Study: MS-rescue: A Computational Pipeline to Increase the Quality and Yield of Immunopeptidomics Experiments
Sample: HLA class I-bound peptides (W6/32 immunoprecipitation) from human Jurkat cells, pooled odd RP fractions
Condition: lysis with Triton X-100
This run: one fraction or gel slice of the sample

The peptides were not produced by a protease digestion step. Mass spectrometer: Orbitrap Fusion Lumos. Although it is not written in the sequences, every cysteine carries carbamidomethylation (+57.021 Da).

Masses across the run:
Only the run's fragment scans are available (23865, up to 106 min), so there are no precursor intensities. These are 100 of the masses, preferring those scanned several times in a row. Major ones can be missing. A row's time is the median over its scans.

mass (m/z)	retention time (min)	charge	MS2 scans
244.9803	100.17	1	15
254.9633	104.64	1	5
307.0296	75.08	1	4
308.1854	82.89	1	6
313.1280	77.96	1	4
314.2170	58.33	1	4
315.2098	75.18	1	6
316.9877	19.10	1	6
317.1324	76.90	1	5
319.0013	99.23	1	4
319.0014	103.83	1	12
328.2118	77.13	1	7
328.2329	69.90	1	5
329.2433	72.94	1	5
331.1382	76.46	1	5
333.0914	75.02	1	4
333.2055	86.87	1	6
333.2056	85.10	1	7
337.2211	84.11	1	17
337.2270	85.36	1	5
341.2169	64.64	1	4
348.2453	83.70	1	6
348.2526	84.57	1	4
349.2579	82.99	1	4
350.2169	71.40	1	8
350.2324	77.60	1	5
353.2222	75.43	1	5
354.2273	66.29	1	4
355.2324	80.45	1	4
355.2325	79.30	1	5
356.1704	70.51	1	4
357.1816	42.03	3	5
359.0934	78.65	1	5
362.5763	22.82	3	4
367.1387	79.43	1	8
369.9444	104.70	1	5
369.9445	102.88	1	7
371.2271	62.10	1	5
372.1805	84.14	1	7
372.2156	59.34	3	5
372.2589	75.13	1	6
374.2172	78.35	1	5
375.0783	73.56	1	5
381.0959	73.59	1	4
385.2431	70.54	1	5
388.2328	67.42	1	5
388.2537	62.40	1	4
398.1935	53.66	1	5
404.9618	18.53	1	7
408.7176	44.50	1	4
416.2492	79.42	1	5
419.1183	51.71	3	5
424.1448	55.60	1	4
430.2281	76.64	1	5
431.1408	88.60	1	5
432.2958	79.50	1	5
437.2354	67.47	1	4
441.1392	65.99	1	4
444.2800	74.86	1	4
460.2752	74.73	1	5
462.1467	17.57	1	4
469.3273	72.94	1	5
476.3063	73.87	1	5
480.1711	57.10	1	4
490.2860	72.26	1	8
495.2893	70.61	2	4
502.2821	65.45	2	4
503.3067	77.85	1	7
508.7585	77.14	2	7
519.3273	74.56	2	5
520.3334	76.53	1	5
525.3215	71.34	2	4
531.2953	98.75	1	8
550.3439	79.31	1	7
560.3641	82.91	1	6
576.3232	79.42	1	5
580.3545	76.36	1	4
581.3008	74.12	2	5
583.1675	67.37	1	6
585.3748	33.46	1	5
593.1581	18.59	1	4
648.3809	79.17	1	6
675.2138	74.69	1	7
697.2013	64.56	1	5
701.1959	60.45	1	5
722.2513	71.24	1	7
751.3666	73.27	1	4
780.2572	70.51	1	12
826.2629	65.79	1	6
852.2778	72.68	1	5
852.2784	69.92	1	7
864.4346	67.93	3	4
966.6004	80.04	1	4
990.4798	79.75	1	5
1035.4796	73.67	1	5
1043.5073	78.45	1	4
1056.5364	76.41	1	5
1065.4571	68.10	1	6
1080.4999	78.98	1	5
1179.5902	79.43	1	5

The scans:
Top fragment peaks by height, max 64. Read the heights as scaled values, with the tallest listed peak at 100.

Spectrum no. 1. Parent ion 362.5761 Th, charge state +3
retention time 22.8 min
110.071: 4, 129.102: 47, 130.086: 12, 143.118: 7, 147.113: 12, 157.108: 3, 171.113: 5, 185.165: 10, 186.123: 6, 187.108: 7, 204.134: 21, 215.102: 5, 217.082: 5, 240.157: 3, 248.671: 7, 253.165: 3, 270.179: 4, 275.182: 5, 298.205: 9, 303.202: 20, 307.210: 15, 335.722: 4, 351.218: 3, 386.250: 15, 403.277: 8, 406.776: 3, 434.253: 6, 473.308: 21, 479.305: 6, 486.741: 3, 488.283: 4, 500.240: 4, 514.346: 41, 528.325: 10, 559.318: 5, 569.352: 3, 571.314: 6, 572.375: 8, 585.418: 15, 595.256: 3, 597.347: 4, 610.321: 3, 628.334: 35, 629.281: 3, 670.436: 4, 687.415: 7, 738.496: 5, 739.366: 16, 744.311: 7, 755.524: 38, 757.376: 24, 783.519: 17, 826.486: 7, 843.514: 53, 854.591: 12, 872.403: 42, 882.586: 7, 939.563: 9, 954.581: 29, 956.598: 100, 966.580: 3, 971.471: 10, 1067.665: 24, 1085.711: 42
ID: RTKKVGIVGK
Est. probability: 99%
Competing matches: none found
Protein: Large ribosomal subunit protein eL43 (RPL37A, P61513)
Peaks accounted for: [(129.102, "y1-18"), (130.086, "y1-17"), (147.113, "y1"), (186.123, "y2-18"), (187.108, "y2-17"), (204.134, "y2"), (248.671, "b4-18(2+)"), (270.179, "int VGI"), (298.205, "b5-18(2+)"), (303.202, "y3"), (307.210, "b5(2+)"), (335.722, "b6(2+)"), (386.250, "b3"), (473.308, "y5"), (514.346, "b4"), (572.375, "y6"), (670.436, "b6"), (755.524, "a7"), (783.519, "b7"), (854.591, "a8"), (882.586, "b8"), (1085.711, "p")]

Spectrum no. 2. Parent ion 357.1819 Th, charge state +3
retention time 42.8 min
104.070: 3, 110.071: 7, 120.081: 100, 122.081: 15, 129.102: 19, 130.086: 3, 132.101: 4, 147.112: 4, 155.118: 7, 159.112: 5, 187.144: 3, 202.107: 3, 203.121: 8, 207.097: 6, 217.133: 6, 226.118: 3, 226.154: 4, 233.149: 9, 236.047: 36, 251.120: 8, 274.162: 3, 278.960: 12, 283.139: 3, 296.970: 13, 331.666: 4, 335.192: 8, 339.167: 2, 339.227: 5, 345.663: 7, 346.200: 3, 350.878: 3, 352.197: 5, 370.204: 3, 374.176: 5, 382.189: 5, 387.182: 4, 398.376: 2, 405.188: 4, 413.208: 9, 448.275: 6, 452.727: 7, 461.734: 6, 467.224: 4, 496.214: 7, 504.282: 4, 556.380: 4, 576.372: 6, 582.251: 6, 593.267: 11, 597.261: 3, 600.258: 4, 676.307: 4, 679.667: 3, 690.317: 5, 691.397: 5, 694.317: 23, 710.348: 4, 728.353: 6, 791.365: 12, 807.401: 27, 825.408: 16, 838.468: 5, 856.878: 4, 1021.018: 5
ID: FPPKDDHTL
Est. probability: 99%
Competing matches: none found
Protein: DNA topoisomerase 2-alpha (TOP2A, P11388)
Peaks accounted for: [(110.071, "imm(H)"), (120.081, "imm(F)"), (132.101, "y1"), (217.133, "a2"), (226.154, "int PK"), (233.149, "y2"), (352.197, "y3-18"), (370.204, "y3"), (413.208, "y7(2+)"), (452.727, "y8-18(2+)"), (461.734, "y8(2+)"), (467.224, "y4-18"), (496.214, "int KDDH"), (582.251, "y5-18"), (593.267, "int PKDDH"), (600.258, "y5"), (690.317, "int PPKDDH"), (694.317, "int PKDDHT"), (710.348, "y6-18"), (728.353, "y6"), (807.401, "y7-18"), (825.408, "y7")]

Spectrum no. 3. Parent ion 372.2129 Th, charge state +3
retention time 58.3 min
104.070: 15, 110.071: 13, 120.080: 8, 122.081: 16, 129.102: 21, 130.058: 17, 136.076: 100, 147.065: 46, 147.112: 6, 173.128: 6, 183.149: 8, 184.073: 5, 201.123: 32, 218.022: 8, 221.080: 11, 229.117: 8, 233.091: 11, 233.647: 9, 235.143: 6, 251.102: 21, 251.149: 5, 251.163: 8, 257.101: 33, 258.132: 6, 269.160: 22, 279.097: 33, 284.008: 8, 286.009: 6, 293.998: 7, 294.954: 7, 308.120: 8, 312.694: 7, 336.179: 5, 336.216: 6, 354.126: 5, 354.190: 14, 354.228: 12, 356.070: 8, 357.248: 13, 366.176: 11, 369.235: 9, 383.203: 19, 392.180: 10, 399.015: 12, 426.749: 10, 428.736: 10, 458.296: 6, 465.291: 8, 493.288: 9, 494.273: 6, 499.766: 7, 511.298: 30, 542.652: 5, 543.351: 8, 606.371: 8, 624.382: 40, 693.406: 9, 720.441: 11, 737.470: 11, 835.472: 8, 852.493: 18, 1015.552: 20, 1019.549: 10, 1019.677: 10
ID: VYDLLKNHL
Est. probability: 99%
Competing matches: none found
Protein: M-phase phosphoprotein 8 (MPHOSPH8, Q99549)
Peaks accounted for: [(110.071, "imm(H)"), (136.076, "imm(Y)"), (235.143, "a2"), (251.149, "y2-18"), (269.160, "y2"), (312.694, "y5(2+)"), (366.176, "y3-17"), (369.235, "y6(2+)"), (383.203, "y3"), (392.180, "int YDL"), (426.749, "y7(2+)"), (493.288, "y4-18"), (494.273, "y4-17"), (499.766, "y8-17(2+)"), (511.298, "y4"), (624.382, "y5"), (720.441, "y6-17"), (737.470, "y6"), (835.472, "y7-17"), (852.493, "y7"), (1015.552, "y8")]

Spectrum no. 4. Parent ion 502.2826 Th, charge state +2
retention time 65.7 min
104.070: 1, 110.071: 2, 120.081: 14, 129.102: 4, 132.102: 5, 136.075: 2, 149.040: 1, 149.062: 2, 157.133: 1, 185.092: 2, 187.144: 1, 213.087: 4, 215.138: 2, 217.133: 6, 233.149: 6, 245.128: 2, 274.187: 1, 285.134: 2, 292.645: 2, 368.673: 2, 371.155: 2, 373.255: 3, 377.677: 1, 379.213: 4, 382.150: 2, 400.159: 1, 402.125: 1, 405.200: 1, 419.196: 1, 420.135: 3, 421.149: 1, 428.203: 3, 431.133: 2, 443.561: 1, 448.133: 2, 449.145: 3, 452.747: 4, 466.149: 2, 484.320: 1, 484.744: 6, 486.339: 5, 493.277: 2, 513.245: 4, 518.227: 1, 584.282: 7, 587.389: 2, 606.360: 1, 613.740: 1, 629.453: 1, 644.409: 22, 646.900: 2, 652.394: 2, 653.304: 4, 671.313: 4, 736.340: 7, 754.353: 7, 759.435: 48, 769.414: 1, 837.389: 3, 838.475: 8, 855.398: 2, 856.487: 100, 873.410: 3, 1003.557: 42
ID: FPDGTIVRV
Est. probability: 99%
Competing matches: none found
Protein: Centrosomal P4.1-associated protein (CPAP, Q9HC77)
Peaks accounted for: [(120.081, "imm(F)"), (185.092, "int PD-28"), (187.144, "int TI-28"), (213.087, "int PD"), (215.138, "int TI"), (217.133, "a2"), (245.128, "b2"), (274.187, "y2"), (371.155, "int PDGT"), (373.255, "y3"), (486.339, "y4"), (493.277, "p-18(2+)"), (518.227, "b5"), (587.389, "y5"), (644.409, "y6"), (759.435, "y7"), (838.475, "y8-18"), (856.487, "y8"), (1003.557, "p")]

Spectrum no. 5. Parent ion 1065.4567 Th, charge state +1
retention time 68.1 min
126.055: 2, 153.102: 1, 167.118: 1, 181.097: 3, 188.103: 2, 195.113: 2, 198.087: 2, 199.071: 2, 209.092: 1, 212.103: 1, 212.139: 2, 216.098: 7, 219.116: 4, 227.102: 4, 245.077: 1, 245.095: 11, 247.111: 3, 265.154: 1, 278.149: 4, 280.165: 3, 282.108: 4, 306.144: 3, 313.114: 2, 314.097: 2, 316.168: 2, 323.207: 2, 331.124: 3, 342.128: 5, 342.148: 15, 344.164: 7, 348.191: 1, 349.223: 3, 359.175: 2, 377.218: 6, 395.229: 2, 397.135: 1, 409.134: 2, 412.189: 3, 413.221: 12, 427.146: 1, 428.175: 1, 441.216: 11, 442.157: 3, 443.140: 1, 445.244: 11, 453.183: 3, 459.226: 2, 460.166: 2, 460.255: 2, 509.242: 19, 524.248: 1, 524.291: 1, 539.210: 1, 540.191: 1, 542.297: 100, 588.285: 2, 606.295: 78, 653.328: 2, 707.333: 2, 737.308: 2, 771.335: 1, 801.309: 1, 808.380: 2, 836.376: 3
ID: NTDEPPM(ox)VF
Est. probability: 99%
Competing matches: none found
Protein: Ubiquitin carboxyl-terminal hydrolase 14 (USP14, P54578)
Peaks accounted for: [(188.103, "a2"), (216.098, "b2"), (265.154, "y2"), (331.124, "b3"), (342.128, "int DEP"), (342.148, "int PPM(ox)"), (344.164, "int PM(ox)V"), (348.191, "y3-64"), (412.189, "y3"), (441.216, "int PPM(ox)V"), (442.157, "b4-18"), (443.140, "b4-17"), (445.244, "y4-64"), (460.166, "b4"), (509.242, "y4"), (539.210, "b5-18"), (540.191, "b5-17"), (542.297, "y5-64"), (606.295, "y5"), (737.308, "b7-64"), (801.309, "b7"), (836.376, "b8-64")]

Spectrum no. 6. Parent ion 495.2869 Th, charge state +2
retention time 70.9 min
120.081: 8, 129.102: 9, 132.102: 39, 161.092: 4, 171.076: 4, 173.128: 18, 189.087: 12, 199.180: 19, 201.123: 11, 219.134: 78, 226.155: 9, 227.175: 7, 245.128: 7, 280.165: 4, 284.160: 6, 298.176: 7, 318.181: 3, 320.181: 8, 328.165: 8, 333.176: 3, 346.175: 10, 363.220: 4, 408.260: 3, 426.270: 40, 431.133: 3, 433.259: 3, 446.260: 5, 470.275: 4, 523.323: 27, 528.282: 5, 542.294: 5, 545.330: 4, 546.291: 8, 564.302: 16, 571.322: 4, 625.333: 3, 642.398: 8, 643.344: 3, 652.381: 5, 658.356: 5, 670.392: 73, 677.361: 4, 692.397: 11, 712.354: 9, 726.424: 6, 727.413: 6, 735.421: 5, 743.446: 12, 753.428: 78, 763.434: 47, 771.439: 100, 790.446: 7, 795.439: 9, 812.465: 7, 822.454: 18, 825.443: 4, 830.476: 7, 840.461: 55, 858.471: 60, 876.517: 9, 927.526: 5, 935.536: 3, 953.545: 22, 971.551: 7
ID: KPSLPFTSL
Est. probability: 99%
Competing matches: none found
Protein: Cytokine receptor common subunit gamma (IL2RG, P31785)
Peaks accounted for: [(120.081, "imm(F)"), (132.102, "y1"), (161.092, "int TS-28"), (171.076, "int TS-18"), (189.087, "int TS"), (201.123, "y2-18"), (219.134, "y2"), (226.155, "b2"), (245.128, "int PF"), (280.165, "int PSL-18"), (298.176, "int PSL"), (320.181, "y3"), (328.165, "int PFT-18"), (346.175, "int PFT"), (408.260, "b4-18"), (426.270, "b4"), (523.323, "b5"), (542.294, "int PSLPF"), (546.291, "y5-18"), (564.302, "y5"), (642.398, "a6"), (643.344, "int PSLPFT"), (652.381, "b6-18"), (670.392, "b6"), (743.446, "a7"), (753.428, "b7-18"), (771.439, "b7"), (830.476, "a8"), (840.461, "b8-18"), (858.471, "b8")]

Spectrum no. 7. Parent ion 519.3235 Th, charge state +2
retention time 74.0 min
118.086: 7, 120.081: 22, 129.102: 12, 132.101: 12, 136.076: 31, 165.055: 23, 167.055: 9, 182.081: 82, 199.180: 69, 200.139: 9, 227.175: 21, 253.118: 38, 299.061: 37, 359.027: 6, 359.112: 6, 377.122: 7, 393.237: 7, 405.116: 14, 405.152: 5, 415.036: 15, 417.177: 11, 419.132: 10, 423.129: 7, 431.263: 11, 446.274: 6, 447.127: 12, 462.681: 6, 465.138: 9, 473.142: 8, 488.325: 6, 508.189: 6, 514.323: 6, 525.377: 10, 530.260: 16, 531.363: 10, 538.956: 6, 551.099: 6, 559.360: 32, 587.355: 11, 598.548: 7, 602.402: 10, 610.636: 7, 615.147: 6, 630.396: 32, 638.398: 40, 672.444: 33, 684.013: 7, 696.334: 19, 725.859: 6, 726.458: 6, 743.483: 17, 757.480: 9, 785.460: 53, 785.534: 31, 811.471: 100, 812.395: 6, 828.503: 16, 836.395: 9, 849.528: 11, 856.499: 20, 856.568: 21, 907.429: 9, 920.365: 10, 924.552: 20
ID: IIAKVFLAY
Est. probability: 99%
Competing matches: none found
Protein: Serine/threonine-protein kinase ATR (ATR, Q13535)
Peaks accounted for: [(120.081, "imm(F)"), (136.076, "imm(Y)"), (182.081, "y1"), (199.180, "a2"), (200.139, "int AK"), (227.175, "b2"), (253.118, "y2"), (431.263, "int VFLA"), (446.274, "int AKVF"), (488.325, "int KVFL"), (525.377, "b5"), (672.444, "b6"), (785.534, "b7"), (811.471, "y7"), (856.568, "b8"), (924.552, "y8")]

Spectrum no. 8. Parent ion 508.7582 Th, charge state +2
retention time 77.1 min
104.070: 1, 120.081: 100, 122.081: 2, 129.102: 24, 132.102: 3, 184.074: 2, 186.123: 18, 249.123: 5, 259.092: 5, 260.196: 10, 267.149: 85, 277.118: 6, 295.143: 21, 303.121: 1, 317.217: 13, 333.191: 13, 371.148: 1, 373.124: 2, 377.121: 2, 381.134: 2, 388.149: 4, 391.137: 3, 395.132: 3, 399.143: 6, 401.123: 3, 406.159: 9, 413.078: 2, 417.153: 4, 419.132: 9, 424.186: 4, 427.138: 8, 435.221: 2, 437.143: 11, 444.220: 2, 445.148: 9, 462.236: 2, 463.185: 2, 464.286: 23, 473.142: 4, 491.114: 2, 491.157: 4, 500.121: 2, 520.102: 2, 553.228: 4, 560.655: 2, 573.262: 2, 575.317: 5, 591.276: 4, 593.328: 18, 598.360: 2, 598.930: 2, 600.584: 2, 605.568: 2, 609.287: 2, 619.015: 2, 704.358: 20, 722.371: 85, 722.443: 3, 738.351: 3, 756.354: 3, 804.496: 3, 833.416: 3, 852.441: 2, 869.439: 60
ID: FFEEFGKL
Est. probability: 99%
Competing matches: none found
Protein: Inhibitor of Bruton tyrosine kinase (IBTK, Q9P2D0)
Peaks accounted for: [(120.081, "imm(F)"), (132.102, "y1"), (186.123, "int GK"), (249.123, "int FE-28"), (259.092, "int EE"), (260.196, "y2"), (267.149, "a2"), (277.118, "int FE"), (295.143, "b2"), (317.217, "y3"), (333.191, "int FGK"), (388.149, "int FEE-18"), (406.159, "int FEE"), (424.186, "b3"), (435.221, "y7(2+)"), (462.236, "int EFGK"), (463.185, "int EEFG"), (464.286, "y4"), (553.228, "b4"), (575.317, "y5-18"), (593.328, "y5"), (704.358, "y6-18"), (722.371, "y6"), (869.439, "y7")]

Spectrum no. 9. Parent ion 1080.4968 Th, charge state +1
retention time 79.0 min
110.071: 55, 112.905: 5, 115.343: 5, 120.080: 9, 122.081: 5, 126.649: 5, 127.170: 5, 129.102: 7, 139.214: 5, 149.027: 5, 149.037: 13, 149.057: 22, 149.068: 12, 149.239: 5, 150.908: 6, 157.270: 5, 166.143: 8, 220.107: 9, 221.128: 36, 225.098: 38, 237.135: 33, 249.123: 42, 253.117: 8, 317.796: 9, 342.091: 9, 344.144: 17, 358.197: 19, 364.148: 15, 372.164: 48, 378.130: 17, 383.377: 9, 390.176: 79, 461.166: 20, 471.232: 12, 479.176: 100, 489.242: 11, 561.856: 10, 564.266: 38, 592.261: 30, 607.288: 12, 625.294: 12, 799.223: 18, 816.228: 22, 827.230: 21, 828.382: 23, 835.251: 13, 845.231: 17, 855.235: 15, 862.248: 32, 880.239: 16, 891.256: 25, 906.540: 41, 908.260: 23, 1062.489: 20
ID: TFDDIVHSF
Est. probability: 99%
Competing matches: none found
Protein: Fatty acid synthase (FASN, P49327)
Peaks accounted for: [(110.071, "imm(H)"), (120.080, "imm(F)"), (221.128, "a2"), (225.098, "int HS"), (237.135, "int VH"), (249.123, "b2"), (253.117, "y2"), (344.144, "int DDI"), (364.148, "b3"), (372.164, "y3-18"), (378.130, "int FDD"), (390.176, "y3"), (461.166, "b4-18"), (471.232, "y4-18"), (479.176, "b4"), (489.242, "y4"), (564.266, "a5"), (592.261, "b5"), (828.382, "b7"), (1062.489, "p-18")]

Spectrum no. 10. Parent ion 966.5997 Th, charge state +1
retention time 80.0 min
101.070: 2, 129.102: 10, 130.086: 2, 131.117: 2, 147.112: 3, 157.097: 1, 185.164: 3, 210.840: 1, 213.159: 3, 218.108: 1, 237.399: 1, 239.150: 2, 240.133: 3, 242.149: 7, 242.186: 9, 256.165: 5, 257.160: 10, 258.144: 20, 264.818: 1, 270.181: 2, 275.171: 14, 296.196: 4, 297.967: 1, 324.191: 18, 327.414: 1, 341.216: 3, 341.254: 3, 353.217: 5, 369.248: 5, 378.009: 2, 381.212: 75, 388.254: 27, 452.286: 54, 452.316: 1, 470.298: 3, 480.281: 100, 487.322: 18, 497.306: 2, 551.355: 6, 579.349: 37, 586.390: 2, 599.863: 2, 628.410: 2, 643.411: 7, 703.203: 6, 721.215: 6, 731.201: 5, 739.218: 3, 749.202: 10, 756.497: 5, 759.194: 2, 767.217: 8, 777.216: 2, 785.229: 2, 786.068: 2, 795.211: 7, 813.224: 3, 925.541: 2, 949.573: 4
ID: PVPSVVKQI
Est. probability: 90%
Competing matches: none found
Protein: Ras-associated and pleckstrin homology domains-containing protein 1 (RAPH1, Q70E73)
Peaks accounted for: [(101.070, "imm(Q)"), (242.149, "y2-18"), (257.160, "int KQ"), (353.217, "a4"), (381.212, "b4"), (388.254, "y3"), (452.286, "a5"), (470.298, "y4-17"), (480.281, "b5"), (487.322, "y4"), (551.355, "a6"), (579.349, "b6"), (586.390, "y5"), (949.573, "p-17")]

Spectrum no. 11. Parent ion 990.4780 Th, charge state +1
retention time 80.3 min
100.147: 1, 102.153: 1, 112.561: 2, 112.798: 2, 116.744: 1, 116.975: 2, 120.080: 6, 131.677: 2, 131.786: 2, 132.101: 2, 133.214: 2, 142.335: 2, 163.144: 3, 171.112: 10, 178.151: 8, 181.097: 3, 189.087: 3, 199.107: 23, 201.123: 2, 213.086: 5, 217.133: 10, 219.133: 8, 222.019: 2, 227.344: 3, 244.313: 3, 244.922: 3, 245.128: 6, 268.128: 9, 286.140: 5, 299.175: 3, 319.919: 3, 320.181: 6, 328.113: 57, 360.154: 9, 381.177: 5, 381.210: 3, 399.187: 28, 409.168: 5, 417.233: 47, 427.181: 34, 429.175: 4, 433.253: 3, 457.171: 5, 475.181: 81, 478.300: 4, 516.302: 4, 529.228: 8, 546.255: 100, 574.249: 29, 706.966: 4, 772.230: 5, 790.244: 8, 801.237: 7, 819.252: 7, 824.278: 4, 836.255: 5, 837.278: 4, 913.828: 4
ID: FPDDVPTSL
Est. probability: 99%
Competing matches: none found
Protein: KAT8 regulatory NSL complex subunit 1 (KANSL1, Q7Z3B3)
Peaks accounted for: [(120.080, "imm(F)"), (132.101, "y1"), (201.123, "y2-18"), (217.133, "a2"), (219.133, "y2"), (245.128, "b2"), (268.128, "int PTS-18"), (286.140, "int PTS"), (320.181, "y3"), (328.113, "int PDD"), (360.154, "b3"), (417.233, "y4"), (427.181, "int PDDV"), (457.171, "b4-18"), (475.181, "b4"), (516.302, "y5"), (546.255, "a5"), (574.249, "b5")]

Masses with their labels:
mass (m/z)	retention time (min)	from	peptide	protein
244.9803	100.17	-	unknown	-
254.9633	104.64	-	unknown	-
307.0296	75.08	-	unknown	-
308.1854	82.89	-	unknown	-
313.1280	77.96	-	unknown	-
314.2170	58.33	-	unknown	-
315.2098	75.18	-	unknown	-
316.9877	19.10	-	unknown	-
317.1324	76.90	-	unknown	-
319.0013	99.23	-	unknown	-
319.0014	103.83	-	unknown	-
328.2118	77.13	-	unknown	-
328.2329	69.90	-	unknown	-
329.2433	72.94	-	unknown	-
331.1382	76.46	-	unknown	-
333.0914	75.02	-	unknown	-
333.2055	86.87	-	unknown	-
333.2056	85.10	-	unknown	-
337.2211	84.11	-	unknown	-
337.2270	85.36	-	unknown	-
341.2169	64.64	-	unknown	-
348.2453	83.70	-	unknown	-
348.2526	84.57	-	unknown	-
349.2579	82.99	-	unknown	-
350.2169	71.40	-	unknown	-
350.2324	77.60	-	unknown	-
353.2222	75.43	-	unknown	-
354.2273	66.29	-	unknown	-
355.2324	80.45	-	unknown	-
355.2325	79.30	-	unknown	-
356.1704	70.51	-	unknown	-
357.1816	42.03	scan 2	FPPKDDHTL	TOP2A
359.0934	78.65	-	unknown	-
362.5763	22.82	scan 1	RTKKVGIVGK	RPL37A
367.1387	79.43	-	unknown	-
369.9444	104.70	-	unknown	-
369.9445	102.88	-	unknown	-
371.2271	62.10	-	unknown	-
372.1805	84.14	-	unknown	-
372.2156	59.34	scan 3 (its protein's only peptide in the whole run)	VYDLLKNHL	MPHOSPH8 (rests on one peptide)
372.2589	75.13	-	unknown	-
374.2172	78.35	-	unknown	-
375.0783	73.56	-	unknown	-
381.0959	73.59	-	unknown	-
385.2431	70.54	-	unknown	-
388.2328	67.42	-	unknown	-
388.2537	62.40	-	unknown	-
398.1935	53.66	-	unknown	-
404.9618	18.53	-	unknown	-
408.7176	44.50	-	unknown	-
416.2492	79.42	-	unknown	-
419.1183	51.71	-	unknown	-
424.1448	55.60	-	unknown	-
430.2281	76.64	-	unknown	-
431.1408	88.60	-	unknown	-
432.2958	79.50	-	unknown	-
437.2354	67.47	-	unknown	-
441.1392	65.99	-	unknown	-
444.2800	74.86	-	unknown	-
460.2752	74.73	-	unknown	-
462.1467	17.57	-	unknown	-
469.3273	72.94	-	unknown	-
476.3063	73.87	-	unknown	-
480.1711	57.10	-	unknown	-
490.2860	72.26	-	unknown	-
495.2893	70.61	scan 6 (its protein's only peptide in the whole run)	KPSLPFTSL	IL2RG (rests on one peptide)
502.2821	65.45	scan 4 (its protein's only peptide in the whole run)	FPDGTIVRV	CPAP (rests on one peptide)
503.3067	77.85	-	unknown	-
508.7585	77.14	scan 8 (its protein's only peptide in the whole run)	FFEEFGKL	IBTK (rests on one peptide)
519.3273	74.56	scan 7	IIAKVFLAY	ATR
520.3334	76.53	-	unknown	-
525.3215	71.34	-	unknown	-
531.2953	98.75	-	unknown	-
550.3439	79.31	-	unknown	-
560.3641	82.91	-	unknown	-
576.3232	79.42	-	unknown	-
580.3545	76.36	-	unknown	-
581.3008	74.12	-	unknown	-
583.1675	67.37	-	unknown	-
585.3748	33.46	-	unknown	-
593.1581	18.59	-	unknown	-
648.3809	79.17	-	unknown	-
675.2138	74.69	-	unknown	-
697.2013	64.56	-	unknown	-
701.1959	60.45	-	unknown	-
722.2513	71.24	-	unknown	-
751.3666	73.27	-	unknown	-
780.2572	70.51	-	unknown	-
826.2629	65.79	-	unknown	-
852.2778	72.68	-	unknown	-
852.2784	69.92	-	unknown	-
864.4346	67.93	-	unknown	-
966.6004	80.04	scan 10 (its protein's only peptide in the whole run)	PVPSVVKQI	RAPH1 (rests on one peptide)
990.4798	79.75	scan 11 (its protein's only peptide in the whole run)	FPDDVPTSL	KANSL1 (rests on one peptide)
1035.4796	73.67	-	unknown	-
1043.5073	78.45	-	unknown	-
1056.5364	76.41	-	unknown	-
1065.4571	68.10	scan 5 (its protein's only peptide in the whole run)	NTDEPPM(ox)VF	USP14 (rests on one peptide)
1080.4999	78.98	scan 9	TFDDIVHSF	FASN
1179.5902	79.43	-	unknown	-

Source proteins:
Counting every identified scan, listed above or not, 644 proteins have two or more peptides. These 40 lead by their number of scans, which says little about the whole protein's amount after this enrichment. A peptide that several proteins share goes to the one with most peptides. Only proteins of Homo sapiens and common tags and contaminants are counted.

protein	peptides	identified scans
Large ribosomal subunit protein uL2 (RPL8, P62917)	7	29
Ubiquitin-like FUBI-ribosomal protein eS30 fusion protein (FAU, P62861)	16	25
Actin, cytoplasmic 2 (ACTG1, P63261) (or a close relative)	13	20
Fatty acid synthase (FASN, P49327)	10	17
Small ribosomal subunit protein eS1 (RPS3A, P61247)	3	17
Histone H4 (H4C1, P62805)	3	16
Histone H1.2 (H1-2, P16403)	11	15
High mobility group protein B1 (HMGB1, P09429) (or a close relative)	3	14
Small ribosomal subunit protein eS6 (RPS6, P62753)	6	11
Large ribosomal subunit protein eL13 (RPL13, P26373)	6	11
Myb-binding protein 1A (MYBBP1A, Q9BQG0)	3	11
Pre-mRNA-processing-splicing factor 8 (PRPF8, Q6P2Q9)	10	10
Albumin (ALB, P02768)	9	10
Spectrin beta chain, non-erythrocytic 1 (SPTBN1, Q01082)	6	10
BOS complex subunit NOMO1 (NOMO1, Q15155) (or a close relative)	6	10
Thymidylate synthase (TYMS, P04818)	6	10
Ubiquitin-ribosomal protein eL40 fusion protein (UBA52, P62987) (or a close relative)	2	10
Non-histone chromosomal protein HMG-17 (HMGN2, P05204)	7	9
Cytoskeleton-associated protein 5 (CKAP5, Q14008)	7	9
Vimentin (VIM, P08670)	7	9
Abnormal spindle-like microcephaly-associated protein (ASPM, Q8IZT6)	6	9
Histone H2B type 1-D (H2BC5, P58876) (or a close relative)	6	9
Tubulin alpha-1A chain (TUBA1A, Q71U36) (or a close relative)	6	9
RNA-binding protein NOB1 (NOB1, Q9ULX3)	6	9
Structural maintenance of chromosomes protein 4 (SMC4, Q9NTJ3)	5	9
Large ribosomal subunit protein uL14 (RPL23, P62829)	5	9
Condensin-2 complex subunit D3 (NCAPD3, P42695)	4	9
Large ribosomal subunit protein eL38 (RPL38, P63173)	2	9
Serine/threonine-protein kinase RIO2 (RIOK2, Q9BVS4)	2	9
Large ribosomal subunit protein uL23 (RPL23A, P62750)	7	8
Transformation/transcription domain-associated protein (TRRAP, Q9Y4A5)	6	8
Proliferation marker protein Ki-67 (MKI67, P46013)	5	8
Ubiquitin-like modifier-activating enzyme 1 (UBA1, P22314)	5	8
Elongation factor 2 (EEF2, P13639)	5	8
Protein kinase C theta type (PRKCQ, Q04759)	5	8
Large ribosomal subunit protein uL1 (RPL10A, P62906)	4	8
ATP-dependent RNA helicase A (DHX9, Q08211)	4	8
Hemoglobin subunit alpha (HBA1, P69905)	4	8
FACT complex subunit SSRP1 (SSRP1, Q08945)	4	8
26S proteasome non-ATPase regulatory subunit 8 (PSMD8, P48556)	4	8